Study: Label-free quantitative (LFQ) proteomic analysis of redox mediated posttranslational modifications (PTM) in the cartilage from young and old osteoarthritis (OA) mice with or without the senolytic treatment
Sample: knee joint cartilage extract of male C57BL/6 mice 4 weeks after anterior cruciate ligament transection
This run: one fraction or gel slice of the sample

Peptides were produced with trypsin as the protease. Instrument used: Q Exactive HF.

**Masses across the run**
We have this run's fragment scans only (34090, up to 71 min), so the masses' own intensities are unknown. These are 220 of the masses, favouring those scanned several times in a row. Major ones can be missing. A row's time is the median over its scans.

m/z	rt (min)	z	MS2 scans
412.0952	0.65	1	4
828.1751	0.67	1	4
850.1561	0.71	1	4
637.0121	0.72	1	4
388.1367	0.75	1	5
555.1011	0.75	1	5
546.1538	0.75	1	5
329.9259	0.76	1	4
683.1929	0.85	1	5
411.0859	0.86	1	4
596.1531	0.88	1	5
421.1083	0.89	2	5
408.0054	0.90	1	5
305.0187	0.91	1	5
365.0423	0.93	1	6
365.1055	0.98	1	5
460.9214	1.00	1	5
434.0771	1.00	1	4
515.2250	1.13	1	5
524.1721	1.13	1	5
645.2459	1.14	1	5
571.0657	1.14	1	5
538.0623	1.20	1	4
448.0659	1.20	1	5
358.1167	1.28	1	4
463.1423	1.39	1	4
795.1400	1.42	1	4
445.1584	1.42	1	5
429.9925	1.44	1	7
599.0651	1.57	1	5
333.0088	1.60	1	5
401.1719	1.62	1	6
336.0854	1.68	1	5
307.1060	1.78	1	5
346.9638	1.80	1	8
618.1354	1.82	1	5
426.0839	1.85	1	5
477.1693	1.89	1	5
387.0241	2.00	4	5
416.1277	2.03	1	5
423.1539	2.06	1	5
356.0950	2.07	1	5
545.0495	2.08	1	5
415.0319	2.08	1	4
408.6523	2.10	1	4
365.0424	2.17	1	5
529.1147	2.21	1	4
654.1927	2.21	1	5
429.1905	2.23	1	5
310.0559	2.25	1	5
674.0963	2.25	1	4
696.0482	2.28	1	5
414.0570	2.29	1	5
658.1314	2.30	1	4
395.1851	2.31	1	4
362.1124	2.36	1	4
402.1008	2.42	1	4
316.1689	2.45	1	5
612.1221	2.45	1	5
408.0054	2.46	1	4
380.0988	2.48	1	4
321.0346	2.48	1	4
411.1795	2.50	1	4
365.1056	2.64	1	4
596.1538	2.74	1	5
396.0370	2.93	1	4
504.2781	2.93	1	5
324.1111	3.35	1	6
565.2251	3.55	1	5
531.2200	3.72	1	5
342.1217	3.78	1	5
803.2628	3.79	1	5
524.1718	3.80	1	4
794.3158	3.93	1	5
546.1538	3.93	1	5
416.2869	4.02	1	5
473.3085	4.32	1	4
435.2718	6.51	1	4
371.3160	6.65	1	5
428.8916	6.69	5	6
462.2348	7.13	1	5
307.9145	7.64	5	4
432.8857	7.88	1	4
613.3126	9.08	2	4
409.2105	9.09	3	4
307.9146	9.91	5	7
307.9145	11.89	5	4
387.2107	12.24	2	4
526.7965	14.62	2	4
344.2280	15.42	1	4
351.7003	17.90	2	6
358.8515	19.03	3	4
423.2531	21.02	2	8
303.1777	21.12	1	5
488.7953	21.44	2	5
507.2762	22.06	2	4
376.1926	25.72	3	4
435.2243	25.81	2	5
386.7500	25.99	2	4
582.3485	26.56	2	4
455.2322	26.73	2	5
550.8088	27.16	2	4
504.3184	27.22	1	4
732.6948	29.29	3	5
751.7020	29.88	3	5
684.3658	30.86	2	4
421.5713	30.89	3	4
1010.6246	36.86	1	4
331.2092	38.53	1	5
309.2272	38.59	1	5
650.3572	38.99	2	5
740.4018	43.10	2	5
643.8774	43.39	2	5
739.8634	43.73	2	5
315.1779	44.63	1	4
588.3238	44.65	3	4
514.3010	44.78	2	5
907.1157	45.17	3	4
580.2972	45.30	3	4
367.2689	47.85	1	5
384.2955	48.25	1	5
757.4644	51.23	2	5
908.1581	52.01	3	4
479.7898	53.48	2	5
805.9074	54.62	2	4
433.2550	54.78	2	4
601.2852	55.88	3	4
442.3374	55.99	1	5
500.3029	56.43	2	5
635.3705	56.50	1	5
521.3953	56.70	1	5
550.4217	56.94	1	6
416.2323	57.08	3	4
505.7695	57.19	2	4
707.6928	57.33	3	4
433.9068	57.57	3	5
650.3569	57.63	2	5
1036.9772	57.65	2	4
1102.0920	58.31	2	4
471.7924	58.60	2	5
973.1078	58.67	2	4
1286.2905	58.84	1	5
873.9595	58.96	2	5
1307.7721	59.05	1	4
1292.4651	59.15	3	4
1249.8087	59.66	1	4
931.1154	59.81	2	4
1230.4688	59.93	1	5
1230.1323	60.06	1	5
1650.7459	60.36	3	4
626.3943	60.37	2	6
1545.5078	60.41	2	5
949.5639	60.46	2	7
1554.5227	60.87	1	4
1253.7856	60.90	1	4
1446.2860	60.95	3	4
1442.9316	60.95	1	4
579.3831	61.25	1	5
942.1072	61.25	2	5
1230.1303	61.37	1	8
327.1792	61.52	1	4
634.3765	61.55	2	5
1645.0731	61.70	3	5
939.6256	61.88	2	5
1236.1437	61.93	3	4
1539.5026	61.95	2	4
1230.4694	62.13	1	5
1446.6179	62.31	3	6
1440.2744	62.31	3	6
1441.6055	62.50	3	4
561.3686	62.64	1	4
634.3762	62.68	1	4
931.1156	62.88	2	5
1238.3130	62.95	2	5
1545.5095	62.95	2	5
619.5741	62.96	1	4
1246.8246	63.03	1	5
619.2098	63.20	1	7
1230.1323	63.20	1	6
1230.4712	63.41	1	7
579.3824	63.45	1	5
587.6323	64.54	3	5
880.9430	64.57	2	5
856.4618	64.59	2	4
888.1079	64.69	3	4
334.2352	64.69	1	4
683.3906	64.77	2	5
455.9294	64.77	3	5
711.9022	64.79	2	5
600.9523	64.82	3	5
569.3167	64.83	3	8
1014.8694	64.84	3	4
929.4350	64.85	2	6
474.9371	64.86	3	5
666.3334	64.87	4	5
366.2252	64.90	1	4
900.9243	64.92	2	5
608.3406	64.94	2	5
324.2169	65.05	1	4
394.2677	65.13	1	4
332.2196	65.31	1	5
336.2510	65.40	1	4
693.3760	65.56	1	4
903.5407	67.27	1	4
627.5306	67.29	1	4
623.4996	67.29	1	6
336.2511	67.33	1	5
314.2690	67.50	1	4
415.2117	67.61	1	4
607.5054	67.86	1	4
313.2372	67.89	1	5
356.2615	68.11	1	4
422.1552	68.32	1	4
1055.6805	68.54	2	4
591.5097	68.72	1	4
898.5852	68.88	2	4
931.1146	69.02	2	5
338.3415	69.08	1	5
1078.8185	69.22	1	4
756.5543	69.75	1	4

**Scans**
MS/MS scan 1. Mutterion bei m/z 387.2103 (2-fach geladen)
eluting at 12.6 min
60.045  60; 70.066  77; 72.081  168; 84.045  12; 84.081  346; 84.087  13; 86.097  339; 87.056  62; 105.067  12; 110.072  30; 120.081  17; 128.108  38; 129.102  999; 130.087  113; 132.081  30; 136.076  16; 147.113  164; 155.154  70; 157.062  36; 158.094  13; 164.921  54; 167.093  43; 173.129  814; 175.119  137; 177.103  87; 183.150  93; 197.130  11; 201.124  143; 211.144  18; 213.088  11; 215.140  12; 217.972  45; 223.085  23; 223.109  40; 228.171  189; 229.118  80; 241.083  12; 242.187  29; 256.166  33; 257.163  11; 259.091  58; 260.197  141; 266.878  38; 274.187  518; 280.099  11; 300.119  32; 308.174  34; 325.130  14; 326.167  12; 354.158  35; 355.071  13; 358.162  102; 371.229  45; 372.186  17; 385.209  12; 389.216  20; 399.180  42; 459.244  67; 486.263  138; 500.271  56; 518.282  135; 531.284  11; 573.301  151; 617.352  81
Suggested sequence: SISPDVR
ID confidence: 99%
Close rivals: none found
Peak identities: y1 +R = 175.119, y2 +V = 274.187, y3 +D = 389.216, y4 +P = 486.263, y5 +S = 573.301, b2 +SI = 201.124, b4 +SP = 385.209, y1-NH3 = 158.094, y2-NH3 = 257.163, y3-NH3 = 372.186, a1 = 60.045, a2 = 173.129, int(PD) = 213.088, int(SPD) = 300.119, imm(P) = 70.066, imm(V) = 72.081, imm(L/I) = 86.097

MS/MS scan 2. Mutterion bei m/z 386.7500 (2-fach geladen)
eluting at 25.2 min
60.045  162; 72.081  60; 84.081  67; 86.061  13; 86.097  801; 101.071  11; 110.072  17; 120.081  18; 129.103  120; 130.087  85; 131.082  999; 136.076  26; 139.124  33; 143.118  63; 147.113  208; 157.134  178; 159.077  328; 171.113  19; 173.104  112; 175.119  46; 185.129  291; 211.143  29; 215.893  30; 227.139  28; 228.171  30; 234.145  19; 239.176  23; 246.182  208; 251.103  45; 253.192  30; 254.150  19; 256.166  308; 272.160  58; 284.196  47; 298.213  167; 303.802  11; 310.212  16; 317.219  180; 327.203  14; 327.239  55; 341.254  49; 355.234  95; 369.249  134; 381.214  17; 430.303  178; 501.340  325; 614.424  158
Suggested sequence: SALALAVK
ID confidence: 99%
Close rivals: none found
Peak identities: y1 +K = 147.113, y2 +V = 246.182, y3 +A = 317.219, y4 +L = 430.303, y5 +A = 501.340, y6 +L = 614.424, b2 +SA = 159.077, b3 +L = 272.160, y1-H2O = 129.103, y1-NH3 = 130.087, y2-H2O = 228.171, b3-H2O = 254.150, a1 = 60.045, a2 = 131.082, int(AV-CO) = 143.118, int(AL-CO) = 157.134, int(AV) = 171.113, int(AL) = 185.129, int(ALA) = 256.166, int(LAV) = 284.196, int(LAL) = 298.213, int(ALAV) = 355.234, int(ALAL) = 369.249, imm(V) = 72.081, imm(K-NH3) = 84.081, imm(L/I) = 86.097

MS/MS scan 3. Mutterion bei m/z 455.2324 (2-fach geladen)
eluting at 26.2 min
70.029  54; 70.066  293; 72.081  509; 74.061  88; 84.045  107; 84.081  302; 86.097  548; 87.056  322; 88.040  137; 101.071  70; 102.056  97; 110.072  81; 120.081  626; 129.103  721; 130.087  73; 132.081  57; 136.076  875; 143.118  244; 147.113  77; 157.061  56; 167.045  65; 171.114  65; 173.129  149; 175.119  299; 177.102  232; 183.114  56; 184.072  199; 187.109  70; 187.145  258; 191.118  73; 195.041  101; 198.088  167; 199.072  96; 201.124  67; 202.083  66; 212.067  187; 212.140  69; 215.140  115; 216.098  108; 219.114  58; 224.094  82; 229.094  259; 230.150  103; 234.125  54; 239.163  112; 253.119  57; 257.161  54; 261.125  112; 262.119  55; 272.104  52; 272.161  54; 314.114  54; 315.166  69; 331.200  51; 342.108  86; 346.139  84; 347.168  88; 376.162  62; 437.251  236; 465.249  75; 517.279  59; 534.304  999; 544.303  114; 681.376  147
Suggested sequence: NNFPYVR
ID confidence: 95%
Close rivals: none found
Peak identities: y1 +R = 175.119, y3 +YV = 437.251, y4 +P = 534.304, y5 +F = 681.376, b2 +NN = 229.094, b3 +F = 376.162, y2-NH3 = 257.161, y4-NH3 = 517.279, b2-NH3 = 212.067, a1 = 87.056, int(NF-CO) = 234.125, int(PY) = 261.125, int(NF) = 262.119, imm(P) = 70.066, imm(V) = 72.081, imm(F) = 120.081, imm(Y) = 136.076

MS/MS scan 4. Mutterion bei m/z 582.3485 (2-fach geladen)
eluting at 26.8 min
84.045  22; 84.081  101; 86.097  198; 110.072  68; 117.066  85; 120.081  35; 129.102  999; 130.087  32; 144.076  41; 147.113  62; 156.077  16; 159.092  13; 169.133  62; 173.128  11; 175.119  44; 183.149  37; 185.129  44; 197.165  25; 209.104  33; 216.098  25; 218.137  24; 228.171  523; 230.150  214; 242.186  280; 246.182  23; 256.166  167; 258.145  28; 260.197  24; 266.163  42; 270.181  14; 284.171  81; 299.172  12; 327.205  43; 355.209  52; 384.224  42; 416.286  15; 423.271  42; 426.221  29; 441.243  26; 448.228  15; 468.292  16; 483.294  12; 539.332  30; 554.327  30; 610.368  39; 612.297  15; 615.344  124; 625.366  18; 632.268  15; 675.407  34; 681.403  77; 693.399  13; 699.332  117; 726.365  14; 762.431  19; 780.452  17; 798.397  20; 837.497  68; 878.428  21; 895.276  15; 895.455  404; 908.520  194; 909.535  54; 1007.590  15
Suggested sequence: (cam)-VVAGVAAALAHK
ID confidence: 90%
Close rivals: none found
Peak identities: y1 +K = 147.113, y2 +H = 284.171, y3 +A = 355.209, y4 +L = 468.292, y5 +A = 539.332, y6 +A = 610.368, y7 +A = 681.403, y9 +GV = 837.497, y10 +A = 908.520, y11 +V = 1007.590, b2 +(cam)-VV = 256.166, b3 +A = 327.205, b4 +G = 384.224, b5 +V = 483.294, b6 +A = 554.327, b7 +A = 625.366, y1-NH3 = 130.087, y2-H2O = 266.163, a1 = 129.102, a2 = 228.171, int(AL) = 185.129, int(AH) = 209.104, int(AGVA) = 299.172, imm(K-NH3) = 84.081, imm(L/I) = 86.097, imm(H) = 110.072

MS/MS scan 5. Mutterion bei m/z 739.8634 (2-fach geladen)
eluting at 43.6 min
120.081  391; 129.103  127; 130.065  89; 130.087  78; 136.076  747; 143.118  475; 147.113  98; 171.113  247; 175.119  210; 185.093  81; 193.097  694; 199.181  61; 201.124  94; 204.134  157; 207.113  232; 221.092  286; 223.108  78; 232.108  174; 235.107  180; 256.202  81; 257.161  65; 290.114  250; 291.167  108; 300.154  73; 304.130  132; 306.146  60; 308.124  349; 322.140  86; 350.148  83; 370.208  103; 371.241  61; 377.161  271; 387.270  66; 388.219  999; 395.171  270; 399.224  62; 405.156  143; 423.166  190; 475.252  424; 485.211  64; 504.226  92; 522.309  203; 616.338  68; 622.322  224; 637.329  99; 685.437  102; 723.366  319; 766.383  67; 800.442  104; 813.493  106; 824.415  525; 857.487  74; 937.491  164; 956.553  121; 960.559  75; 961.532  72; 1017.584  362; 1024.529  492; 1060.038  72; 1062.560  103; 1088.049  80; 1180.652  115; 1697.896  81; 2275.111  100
Suggested sequence: GYSFSLTTFSPSGK
ID confidence: 99%
Close rivals: none found
Peak identities: y1 +K = 147.113, y2 +G = 204.134, y3 +S = 291.167, y4 +P = 388.219, y5 +S = 475.252, y6 +F = 622.322, y7 +T = 723.366, y8 +T = 824.415, y9 +L = 937.491, y10 +S = 1024.529, b2 +GY = 221.092, b3 +S = 308.124, y1-H2O = 129.103, y1-NH3 = 130.087, y4-H2O = 370.208, b3-H2O = 290.114, a2 = 193.097, int(SP) = 185.093, int(SL) = 201.124, int(SF-CO) = 207.113, int(SF) = 235.107, int(SFS-H2O) = 304.130, int(SFS) = 322.140, imm(F) = 120.081, imm(Y) = 136.076
Probably mixed in: LGEYGFQNAILVR, 2+, precursor 740.40. Ions: b2 = 171.113, y1 = 175.119, b3 = 300.154, y3 = 387.270, y6 = 685.437, y7 = 813.493, y8 = 960.559, y9 = 1017.584, y10 = 1180.652

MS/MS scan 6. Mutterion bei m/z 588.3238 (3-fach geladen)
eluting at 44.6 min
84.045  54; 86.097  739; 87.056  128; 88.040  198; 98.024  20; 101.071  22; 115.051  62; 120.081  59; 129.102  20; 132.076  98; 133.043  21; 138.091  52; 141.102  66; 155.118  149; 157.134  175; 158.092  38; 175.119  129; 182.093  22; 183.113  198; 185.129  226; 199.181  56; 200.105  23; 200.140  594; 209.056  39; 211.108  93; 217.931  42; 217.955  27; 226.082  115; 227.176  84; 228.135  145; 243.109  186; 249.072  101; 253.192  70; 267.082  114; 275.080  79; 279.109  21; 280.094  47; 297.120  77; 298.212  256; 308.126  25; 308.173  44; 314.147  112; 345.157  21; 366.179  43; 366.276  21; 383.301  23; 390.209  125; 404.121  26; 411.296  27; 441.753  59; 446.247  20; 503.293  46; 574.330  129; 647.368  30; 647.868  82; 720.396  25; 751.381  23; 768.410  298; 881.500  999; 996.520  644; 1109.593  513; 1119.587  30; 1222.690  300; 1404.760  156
Suggested sequence: NLNQALLDLH(cam)ALGSAR
ID confidence: 75%
Close rivals: another sequence or form (prob. 25%)
Peak identities: y1 +R = 175.119, y4 +GSA = 390.209, y5 +L = 503.293, y6 +A = 574.330, y7 +H(cam) = 768.410, y8 +L = 881.500, y9 +D = 996.520, y11 +LL = 1222.690, y12^2 +A = 647.368, b2 +NL = 228.135, y1-NH3 = 158.092, y7-NH3 = 751.381, y13-NH3 = 1404.760, b2-NH3 = 211.108, a1 = 87.056, a2 = 200.140, int(AL-CO) = 157.134, int(AL) = 185.129, int(LL-CO) = 199.181, int(QA) = 200.105, int(LL) = 227.176, int(NQ) = 243.109, int(ALL) = 298.212, int(LH(cam)) = 308.173, int(NQA) = 314.147, imm(Q-NH3) = 84.045, imm(L/I) = 86.097, imm(D) = 88.040, imm(Q) = 101.071

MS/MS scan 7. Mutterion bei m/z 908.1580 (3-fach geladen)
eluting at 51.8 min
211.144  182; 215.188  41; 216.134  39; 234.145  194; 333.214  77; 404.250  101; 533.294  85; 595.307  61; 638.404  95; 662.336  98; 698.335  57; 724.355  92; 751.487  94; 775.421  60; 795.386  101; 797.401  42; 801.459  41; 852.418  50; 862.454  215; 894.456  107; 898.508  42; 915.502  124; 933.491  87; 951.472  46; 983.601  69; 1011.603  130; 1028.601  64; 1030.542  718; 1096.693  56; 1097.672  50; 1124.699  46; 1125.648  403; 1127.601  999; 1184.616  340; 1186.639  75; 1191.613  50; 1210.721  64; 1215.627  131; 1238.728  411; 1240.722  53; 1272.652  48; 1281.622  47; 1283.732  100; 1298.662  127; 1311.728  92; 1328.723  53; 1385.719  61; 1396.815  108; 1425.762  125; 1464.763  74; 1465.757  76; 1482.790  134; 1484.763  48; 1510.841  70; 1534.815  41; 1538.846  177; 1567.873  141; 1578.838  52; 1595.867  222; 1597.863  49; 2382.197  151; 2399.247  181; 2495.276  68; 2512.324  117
Suggested sequence: IPIGTLRPYLNWNGPPASLEEAVSK
ID confidence: 99%
Close rivals: none found
Peak identities: y2 +SK = 234.145, y3 +V = 333.214, y4 +A = 404.250, y5 +E = 533.294, y6 +E = 662.336, y7 +L = 775.421, y8 +S = 862.454, y9 +A = 933.491, y10 +P = 1030.542, y11 +P = 1127.601, y12 +G = 1184.616, y13 +N = 1298.662, y22 = 2399.247, y23 +I = 2512.324, b2 +IP = 211.144, b7 = 751.487, b9 +PY = 1011.603, b11 +LN = 1238.728, b13 +WN = 1538.846, b14 +G = 1595.867, y2-H2O = 216.134, y13-NH3 = 1281.622, y22-NH3 = 2382.197, y22-NH3^2 = 1191.613, y23-NH3 = 2495.276, b14-NH3 = 1578.838, a9 = 983.601, a14 = 1567.873, int(PPASLE) = 595.307, int(PIGTLR) = 638.404

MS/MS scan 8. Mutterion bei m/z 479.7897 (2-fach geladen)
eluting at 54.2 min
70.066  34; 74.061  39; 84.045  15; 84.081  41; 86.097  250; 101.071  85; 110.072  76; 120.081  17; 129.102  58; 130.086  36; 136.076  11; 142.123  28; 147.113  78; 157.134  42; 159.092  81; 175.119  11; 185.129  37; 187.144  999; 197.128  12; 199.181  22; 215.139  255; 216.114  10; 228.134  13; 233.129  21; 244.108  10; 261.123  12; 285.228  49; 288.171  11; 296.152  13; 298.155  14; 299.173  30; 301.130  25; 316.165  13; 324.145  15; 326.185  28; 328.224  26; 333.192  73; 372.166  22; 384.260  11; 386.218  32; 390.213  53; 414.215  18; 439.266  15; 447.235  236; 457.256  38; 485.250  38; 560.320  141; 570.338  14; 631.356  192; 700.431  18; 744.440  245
Suggested sequence: TLLAIGGWK
ID confidence: 99%
Close rivals: none found
Peak identities: y1 +K = 147.113, y2 +W = 333.192, y3 +G = 390.213, y4 +G = 447.235, y5 +I = 560.320, y6 +A = 631.356, y7 +L = 744.440, b2 +TL = 215.139, b3 +L = 328.224, y1-H2O = 129.102, y1-NH3 = 130.086, y2-NH3 = 316.165, b2-H2O = 197.128, a1 = 74.061, a2 = 187.144, int(LA-CO) = 157.134, int(LA) = 185.129, int(GW-CO) = 216.114, int(IGG) = 228.134, int(GW) = 244.108, int(AIGG) = 299.173, int(GGW) = 301.130, int(IGGW) = 414.215, imm(K-NH3) = 84.081, imm(L/I) = 86.097, imm(W) = 159.092

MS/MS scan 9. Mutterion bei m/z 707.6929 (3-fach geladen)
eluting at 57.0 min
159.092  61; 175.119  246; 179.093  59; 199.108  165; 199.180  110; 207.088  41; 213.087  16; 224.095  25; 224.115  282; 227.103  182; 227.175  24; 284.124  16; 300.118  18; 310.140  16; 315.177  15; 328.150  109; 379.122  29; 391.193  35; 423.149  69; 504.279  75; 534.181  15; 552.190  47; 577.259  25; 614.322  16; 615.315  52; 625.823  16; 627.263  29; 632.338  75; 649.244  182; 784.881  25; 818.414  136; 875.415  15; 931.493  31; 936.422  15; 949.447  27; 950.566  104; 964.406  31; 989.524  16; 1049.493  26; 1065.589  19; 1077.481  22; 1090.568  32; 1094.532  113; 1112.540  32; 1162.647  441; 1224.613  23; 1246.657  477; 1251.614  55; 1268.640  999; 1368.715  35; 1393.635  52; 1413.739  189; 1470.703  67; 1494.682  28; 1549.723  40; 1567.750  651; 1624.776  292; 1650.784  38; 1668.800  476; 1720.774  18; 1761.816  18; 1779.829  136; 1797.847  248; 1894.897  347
Suggested sequence: LLPETPSDPFAIWQITDR + a sodium ion in place of a proton (+21.982 Da) (site open)
ID confidence: 90%
Close rivals: none found
Peak identities: y1 +R = 175.119, y3 +TD = 391.193, y4 +I = 504.279, y5 +Q = 632.338, y6 +W = 818.414, y7 +I = 931.493, y10 +PFA = 1246.657, y12 +SD(na) = 1470.703, y13 +P = 1567.750, y14 +T = 1668.800, y15 +E = 1797.847, y16 +P = 1894.897, b2 +LL = 227.175, b8 = 875.415, y5-H2O = 614.322, y5-NH3 = 615.315, y14-H2O = 1650.784, y15-H2O = 1779.829, a2 = 199.180, int(TP) = 199.108, int(PE) = 227.103, int(PET-H2O) = 310.140, int(PET) = 328.150, int(TPSD(na)) = 423.149, int(PETPSD(na)) = 649.244, imm(W) = 159.092

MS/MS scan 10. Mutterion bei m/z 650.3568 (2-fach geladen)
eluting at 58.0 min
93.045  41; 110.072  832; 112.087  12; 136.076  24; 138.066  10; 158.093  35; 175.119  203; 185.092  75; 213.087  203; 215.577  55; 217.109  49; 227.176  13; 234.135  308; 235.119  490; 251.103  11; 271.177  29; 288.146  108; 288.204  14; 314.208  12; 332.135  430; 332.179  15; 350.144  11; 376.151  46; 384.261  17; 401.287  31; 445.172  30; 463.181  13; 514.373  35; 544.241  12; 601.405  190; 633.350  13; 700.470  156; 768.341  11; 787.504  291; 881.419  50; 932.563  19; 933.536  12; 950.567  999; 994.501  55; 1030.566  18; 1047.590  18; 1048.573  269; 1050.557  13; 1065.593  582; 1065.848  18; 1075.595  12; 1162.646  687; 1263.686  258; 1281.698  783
Suggested sequence: HPDYSVSLLLR
ID confidence: 99%
Close rivals: none found
Peak identities: y1 +R = 175.119, y2 +L = 288.204, y3 +L = 401.287, y4 +L = 514.373, y5 +S = 601.405, y6 +V = 700.470, y7 +S = 787.504, y8 +Y = 950.567, y9 +D = 1065.593, y10 +P = 1162.646, b2 +HP = 235.119, b3 +D = 350.144, y1-NH3 = 158.093, y2-NH3 = 271.177, y3-NH3 = 384.261, y8-H2O = 932.563, y8-NH3 = 933.536, y9-H2O = 1047.590, y9-NH3 = 1048.573, b2-H2O = 217.109, b3-H2O = 332.135, b8-H2O = 881.419, b9-H2O = 994.501, int(PD-CO) = 185.092, int(PD) = 213.087, int(LL) = 227.176, int(YS) = 251.103, int(SLL) = 314.208, int(PDY) = 376.151, int(PDYS) = 463.181, imm(H) = 110.072, imm(R-NH3) = 112.087, imm(Y) = 136.076

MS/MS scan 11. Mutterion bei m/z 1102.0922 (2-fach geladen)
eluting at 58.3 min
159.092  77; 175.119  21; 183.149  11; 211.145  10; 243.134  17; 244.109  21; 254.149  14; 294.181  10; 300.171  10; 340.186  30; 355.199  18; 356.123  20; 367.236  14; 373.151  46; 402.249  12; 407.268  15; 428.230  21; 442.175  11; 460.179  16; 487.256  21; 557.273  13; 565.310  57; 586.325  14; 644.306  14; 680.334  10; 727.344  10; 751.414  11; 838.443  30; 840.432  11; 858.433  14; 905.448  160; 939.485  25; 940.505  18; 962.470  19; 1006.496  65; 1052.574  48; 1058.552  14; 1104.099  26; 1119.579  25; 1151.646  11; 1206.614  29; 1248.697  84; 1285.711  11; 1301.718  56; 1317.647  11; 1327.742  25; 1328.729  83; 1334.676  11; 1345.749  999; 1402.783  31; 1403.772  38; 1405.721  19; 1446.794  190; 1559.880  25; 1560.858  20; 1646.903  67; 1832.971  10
Suggested sequence: AIWGESLTPPVLTSFTTGGLR
ID confidence: 99%
Close rivals: none found
Peak identities: y1 +R = 175.119, y4 +GGL = 402.249, y7 +FTT = 751.414, y8 +S = 838.443, y9 +T = 939.485, y10 +L = 1052.574, y11 +V = 1151.646, y12 +P = 1248.697, y13 +P = 1345.749, y14 +T = 1446.794, y15 +L = 1559.880, y16 +S = 1646.903, y18 +GE = 1832.971, b4 = 428.230, b5 +E = 557.273, b6 +S = 644.306, b8 +LT = 858.433, y6-H2O = 586.325, y13-H2O = 1327.742, y13-NH3 = 1328.729, b8-H2O = 840.432, int(WG) = 244.109, int(PPV) = 294.181, int(IW) = 300.171, int(WGE) = 373.151, int(PPVL) = 407.268, imm(W) = 159.092

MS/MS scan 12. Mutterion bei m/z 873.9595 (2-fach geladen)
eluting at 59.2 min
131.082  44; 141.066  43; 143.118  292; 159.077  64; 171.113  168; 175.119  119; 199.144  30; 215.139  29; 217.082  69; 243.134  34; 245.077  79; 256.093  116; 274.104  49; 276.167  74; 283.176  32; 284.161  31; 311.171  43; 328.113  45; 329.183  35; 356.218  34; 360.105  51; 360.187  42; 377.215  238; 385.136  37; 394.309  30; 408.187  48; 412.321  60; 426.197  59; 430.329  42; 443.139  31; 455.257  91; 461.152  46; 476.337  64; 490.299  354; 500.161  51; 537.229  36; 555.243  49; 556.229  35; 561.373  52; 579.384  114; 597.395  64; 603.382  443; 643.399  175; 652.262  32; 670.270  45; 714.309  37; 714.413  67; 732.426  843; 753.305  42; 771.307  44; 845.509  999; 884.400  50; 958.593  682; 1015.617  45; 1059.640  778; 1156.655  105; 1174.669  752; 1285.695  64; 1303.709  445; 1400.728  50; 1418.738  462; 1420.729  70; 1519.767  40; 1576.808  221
Suggested sequence: GLGTDEDTLIEILTTR
ID confidence: 99%
Close rivals: none found
Peak identities: y1 +R = 175.119, y2 +T = 276.167, y3 +T = 377.215, y4 +L = 490.299, y5 +I = 603.382, y6 +E = 732.426, y7 +I = 845.509, y8 +L = 958.593, y9 +T = 1059.640, y10 +D = 1174.669, y11 +E = 1303.709, y12 +D = 1418.738, y14 +GT = 1576.808, b2 +GL = 171.113, b4 +GT = 329.183, y3-NH3 = 360.187, y6-H2O = 714.413, y10-H2O = 1156.655, y11-H2O = 1285.695, y12-H2O = 1400.728, b4-H2O = 311.171, b5-H2O = 426.197, b6-H2O = 555.243, b7-H2O = 670.270, b9-H2O = 884.400, a2 = 143.118, int(GT-CO) = 131.082, int(GT-H2O) = 141.066, int(GT) = 159.077, int(TL) = 215.139, int(TD) = 217.082, int(IE) = 243.134, int(DE) = 245.077, int(GTD-H2O) = 256.093, int(GTD) = 274.104, int(LIE) = 356.218, int(DED) = 360.105, int(TDED) = 461.152

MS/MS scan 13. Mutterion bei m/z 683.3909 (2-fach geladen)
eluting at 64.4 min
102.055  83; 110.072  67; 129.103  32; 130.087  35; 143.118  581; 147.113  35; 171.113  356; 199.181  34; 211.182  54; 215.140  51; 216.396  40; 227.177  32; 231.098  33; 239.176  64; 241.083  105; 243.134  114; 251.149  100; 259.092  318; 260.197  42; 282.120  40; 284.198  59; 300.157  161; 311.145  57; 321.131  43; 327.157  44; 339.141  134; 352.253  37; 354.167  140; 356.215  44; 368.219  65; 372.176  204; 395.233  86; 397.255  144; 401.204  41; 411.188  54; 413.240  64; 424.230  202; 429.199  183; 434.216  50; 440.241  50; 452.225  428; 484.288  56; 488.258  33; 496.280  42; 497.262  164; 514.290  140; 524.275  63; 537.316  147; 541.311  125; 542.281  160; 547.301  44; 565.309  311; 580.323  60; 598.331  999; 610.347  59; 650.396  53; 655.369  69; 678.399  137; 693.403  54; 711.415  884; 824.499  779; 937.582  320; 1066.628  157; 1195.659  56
Suggested sequence: GLEELLIGGSHLK
ID confidence: 99%
Close rivals: none found
Peak identities: y1 +K = 147.113, y2 +L = 260.197, y3 +H = 397.255, y4 +S = 484.288, y5 +G = 541.311, y6 +G = 598.331, y7 +I = 711.415, y7^2 = 356.215, y8 +L = 824.499, y9 +L = 937.582, y10 +E = 1066.628, y11 +E = 1195.659, b2 +GL = 171.113, b3 +E = 300.157, b4 +E = 429.199, b5 +L = 542.281, b6 +L = 655.369, y1-H2O = 129.103, y1-NH3 = 130.087, y6-H2O = 580.323, y7-H2O = 693.403, b4-H2O = 411.188, b5-H2O = 524.275, a2 = 143.118, a4 = 401.204, a5 = 514.290, int(LL-CO) = 199.181, int(LE-CO) = 215.140, int(LL) = 227.177, int(EE-CO) = 231.098, int(EE-H2O) = 241.083, int(LE) = 243.134, int(HL) = 251.149, int(EE) = 259.092, int(GSH) = 282.120, int(LIG) = 284.198, int(GGSH) = 339.141, int(LEE-H2O) = 354.167, int(LEE) = 372.176, imm(E) = 102.055, imm(H) = 110.072

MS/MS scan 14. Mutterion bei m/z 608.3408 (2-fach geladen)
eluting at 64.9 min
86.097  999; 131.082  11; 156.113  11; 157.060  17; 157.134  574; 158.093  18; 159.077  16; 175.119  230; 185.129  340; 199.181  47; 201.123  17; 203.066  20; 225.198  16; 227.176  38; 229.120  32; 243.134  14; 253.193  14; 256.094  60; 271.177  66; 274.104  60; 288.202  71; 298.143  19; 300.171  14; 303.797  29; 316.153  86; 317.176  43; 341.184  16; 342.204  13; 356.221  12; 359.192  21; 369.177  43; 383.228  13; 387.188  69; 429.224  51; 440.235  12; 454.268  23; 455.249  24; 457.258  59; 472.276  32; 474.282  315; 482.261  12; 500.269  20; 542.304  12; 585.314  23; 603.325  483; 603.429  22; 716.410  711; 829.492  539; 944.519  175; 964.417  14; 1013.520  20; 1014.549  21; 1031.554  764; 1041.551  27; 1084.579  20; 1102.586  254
Suggested sequence: LASDLLEWIR
ID confidence: 99%
Close rivals: none found
Peak identities: y1 +R = 175.119, y2 +I = 288.202, y3 +W = 474.282, y4 +E = 603.325, y5 +L = 716.410, y6 +L = 829.492, y7 +D = 944.519, y8 +S = 1031.554, y9 +A = 1102.586, b2 +LA = 185.129, b4 +SD = 387.188, b5 +L = 500.269, b9 = 1041.551, y1-NH3 = 158.093, y2-NH3 = 271.177, y3-NH3 = 457.258, y4-H2O = 585.314, y9-H2O = 1084.579, b4-H2O = 369.177, b5-H2O = 482.261, a2 = 157.134, a4 = 359.192, a5 = 472.276, int(AS-CO) = 131.082, int(AS) = 159.077, int(LL-CO) = 199.181, int(DL-CO) = 201.123, int(SD) = 203.066, int(LL) = 227.176, int(DL) = 229.120, int(LE) = 243.134, int(ASD-H2O) = 256.094, int(ASD) = 274.104, int(WI) = 300.171, int(SDL) = 316.153, int(DLL) = 342.204, int(LLE) = 356.221, imm(L/I) = 86.097

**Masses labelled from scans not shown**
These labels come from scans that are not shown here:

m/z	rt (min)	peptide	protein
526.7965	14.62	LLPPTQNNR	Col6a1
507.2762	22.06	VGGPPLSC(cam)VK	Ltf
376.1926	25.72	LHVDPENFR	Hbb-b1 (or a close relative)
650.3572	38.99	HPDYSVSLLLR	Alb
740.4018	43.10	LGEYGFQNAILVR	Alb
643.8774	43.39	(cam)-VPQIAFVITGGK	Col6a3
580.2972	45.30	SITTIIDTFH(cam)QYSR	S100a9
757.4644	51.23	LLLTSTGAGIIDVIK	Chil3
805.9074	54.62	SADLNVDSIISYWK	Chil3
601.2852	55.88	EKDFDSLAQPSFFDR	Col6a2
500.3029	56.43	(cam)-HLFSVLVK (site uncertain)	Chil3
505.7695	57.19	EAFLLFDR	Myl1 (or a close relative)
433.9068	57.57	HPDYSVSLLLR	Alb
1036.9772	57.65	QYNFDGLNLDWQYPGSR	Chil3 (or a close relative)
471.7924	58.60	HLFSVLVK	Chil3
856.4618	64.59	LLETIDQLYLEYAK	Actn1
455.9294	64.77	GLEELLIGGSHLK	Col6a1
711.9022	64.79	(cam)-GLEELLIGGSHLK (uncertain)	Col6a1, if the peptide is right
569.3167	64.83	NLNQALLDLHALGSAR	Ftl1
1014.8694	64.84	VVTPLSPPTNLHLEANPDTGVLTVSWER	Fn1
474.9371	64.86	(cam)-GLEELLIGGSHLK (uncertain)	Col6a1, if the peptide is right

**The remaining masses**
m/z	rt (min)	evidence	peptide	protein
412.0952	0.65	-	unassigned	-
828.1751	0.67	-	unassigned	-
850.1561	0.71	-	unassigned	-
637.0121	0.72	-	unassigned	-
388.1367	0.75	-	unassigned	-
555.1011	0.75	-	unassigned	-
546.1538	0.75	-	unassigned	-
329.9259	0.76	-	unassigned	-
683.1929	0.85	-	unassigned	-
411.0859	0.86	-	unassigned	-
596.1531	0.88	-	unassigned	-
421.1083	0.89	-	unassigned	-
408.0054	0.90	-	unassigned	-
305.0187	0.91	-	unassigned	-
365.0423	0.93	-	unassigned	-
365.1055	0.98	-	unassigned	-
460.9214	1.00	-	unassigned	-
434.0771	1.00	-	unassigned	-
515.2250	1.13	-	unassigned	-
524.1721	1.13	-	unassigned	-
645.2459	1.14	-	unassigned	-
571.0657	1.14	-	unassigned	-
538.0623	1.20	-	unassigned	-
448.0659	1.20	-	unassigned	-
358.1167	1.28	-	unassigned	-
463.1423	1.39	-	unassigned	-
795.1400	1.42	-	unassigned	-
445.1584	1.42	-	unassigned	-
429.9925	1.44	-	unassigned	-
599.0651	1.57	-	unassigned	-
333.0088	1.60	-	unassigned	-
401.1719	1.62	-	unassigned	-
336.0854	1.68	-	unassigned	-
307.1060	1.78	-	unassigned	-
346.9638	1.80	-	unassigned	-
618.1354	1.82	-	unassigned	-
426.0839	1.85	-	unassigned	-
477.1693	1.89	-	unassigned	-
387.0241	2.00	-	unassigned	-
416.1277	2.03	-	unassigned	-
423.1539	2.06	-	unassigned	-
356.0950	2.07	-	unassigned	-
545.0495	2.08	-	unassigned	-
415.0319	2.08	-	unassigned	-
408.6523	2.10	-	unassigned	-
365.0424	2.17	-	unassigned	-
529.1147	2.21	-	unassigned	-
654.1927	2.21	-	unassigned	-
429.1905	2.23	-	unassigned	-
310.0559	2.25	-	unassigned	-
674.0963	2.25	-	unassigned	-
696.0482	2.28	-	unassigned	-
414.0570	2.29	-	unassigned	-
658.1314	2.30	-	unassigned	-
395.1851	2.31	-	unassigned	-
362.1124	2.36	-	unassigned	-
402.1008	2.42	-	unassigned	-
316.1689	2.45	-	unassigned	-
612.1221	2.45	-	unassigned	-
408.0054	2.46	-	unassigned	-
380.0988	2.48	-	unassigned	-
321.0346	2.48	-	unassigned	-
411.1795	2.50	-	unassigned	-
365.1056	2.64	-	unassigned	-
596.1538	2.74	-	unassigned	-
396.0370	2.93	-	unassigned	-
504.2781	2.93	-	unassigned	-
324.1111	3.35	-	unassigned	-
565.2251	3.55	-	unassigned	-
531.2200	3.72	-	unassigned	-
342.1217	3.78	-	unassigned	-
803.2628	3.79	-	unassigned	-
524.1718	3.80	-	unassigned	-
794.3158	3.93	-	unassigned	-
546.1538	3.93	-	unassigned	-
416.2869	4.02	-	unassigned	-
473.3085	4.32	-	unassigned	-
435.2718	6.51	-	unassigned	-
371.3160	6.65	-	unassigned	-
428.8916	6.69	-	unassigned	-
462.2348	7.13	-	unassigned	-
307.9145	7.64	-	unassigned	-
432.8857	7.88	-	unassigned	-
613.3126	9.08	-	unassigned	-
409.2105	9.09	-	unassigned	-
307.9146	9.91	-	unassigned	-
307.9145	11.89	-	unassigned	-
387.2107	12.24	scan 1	SISPDVR	Fn1
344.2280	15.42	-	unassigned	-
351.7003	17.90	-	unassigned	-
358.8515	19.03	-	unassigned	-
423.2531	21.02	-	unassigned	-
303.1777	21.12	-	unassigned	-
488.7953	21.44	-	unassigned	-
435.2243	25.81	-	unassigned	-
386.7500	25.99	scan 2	SALALAVK	Psma4
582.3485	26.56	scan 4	(cam)-VVAGVAAALAHK	a variant or close relative of Hbb-b1
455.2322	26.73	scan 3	NNFPYVR	Col6a3
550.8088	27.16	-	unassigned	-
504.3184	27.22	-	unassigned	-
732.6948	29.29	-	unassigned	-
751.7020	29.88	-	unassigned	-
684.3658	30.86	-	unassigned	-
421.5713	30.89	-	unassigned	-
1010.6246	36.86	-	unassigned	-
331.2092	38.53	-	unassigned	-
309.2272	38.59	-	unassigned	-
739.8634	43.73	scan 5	GYSFSLTTFSPSGK	Psma2
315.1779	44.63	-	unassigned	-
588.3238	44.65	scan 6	NLNQALLDLH(cam)ALGSAR (uncertain)	Ftl1, if the peptide is right
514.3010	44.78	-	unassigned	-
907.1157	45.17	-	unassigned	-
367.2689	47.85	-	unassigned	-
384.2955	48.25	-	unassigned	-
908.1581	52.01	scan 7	IPIGTLRPYLNWNGPPASLEEAVSK	Ltf
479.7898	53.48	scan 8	TLLAIGGWK	Chil3 (or a close relative)
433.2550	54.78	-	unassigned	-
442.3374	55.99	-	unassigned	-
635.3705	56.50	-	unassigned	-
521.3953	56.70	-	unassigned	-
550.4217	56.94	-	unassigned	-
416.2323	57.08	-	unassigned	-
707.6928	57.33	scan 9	LLPETPSDPFAIWQITDR, carrying a sodium ion in place of a proton (+21.982 Da) at an undetermined site	Col12a1
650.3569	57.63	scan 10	HPDYSVSLLLR	Alb
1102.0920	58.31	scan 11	AIWGESLTPPVLTSFTTGGLR	Tnxb
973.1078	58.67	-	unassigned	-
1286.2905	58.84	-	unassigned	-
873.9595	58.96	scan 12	GLGTDEDTLIEILTTR	Anxa1
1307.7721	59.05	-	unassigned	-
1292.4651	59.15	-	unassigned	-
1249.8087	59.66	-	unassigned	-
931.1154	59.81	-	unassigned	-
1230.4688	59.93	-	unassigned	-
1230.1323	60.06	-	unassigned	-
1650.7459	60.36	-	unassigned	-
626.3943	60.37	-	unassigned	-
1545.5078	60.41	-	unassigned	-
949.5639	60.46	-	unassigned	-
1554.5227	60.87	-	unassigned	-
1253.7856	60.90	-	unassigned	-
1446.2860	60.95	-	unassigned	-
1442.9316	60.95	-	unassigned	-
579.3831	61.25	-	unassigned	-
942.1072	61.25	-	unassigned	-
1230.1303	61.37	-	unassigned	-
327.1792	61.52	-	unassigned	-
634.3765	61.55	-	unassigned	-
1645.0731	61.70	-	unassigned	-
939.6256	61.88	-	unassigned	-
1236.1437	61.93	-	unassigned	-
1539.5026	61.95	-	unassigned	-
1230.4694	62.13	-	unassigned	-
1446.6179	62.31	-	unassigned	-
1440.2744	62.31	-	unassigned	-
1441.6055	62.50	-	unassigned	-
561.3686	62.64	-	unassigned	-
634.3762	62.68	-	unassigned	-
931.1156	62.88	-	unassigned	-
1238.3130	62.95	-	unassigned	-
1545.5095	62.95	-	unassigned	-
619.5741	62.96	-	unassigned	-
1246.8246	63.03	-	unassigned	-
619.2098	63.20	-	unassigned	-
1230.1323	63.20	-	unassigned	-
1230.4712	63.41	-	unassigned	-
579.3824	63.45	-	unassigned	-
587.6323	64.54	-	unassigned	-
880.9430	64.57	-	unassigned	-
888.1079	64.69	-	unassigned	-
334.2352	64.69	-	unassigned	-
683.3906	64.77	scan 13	GLEELLIGGSHLK	Col6a1
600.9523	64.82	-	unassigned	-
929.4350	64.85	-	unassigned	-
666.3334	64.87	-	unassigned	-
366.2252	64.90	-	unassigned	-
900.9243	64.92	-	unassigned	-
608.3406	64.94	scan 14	LASDLLEWIR	Actn1 (or a close relative)
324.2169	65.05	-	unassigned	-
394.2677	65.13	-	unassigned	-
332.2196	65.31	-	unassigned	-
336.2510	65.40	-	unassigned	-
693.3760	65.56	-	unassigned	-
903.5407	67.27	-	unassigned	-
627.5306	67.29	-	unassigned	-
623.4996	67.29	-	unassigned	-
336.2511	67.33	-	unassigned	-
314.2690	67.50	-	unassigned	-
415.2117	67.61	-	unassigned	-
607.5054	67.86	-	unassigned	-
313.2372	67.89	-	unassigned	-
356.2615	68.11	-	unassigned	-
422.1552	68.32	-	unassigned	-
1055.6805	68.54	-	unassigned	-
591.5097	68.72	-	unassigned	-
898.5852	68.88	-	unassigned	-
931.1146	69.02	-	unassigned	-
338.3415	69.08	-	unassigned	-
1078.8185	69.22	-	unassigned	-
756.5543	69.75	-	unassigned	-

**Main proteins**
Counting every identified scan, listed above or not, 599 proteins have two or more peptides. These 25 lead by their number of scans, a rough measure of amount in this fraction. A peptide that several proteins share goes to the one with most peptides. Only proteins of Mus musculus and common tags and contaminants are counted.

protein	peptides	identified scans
Titin (Ttn, A2ASS6)	437	575
Collagen alpha-3(VI) chain (Col6a3, E9PWQ3)	143	462
Collagen alpha-1(XII) chain (Col12a1, Q60847)	129	289
Albumin (Alb, P07724)	53	213
Myosin-4 (Myh4, Q5SX39)	106	210
Fibronectin (Fn1, P11276)	69	188
Lactotransferrin (Ltf, P08071)	56	180
Chitinase-like protein 3 (Chil3, O35744)	32	174
Collagen alpha-1(VI) chain (Col6a1, Q04857)	38	124
Serotransferrin (Tf, Q921I1)	45	115
Basement membrane-specific heparan sulfate proteoglycan core protein (Hspg2, Q05793)	68	106
Plastin-2 (Lcp1, Q61233)	31	86
Myeloperoxidase (Mpo, P11247)	27	83
Histone H4 (H4c1, P62806)	14	83
Tenascin XB (Tnxb, A0A5F8MPH8)	54	82
Aggrecan core protein (Acan, Q61282)	26	79
Annexin A1 (Anxa1, P10107)	29	77
Collagen alpha-2(VI) chain (Col6a2, Q02788)	26	76
Ferritin light chain 1 (Ftl1, P29391)	14	74
Pregnancy zone protein (Pzp, Q61838)	42	73
Hyaluronan and proteoglycan link protein 1 (Hapln1, Q9QUP5)	24	73
Myosin-1 (Myh1, Q5SX40)	31	68
Complement C3 (C3, P01027)	48	67
Alpha-actinin-3 (Actn3, O88990)	39	64
Hemoglobin subunit beta-1 (Hbb-b1, P02088)	12	64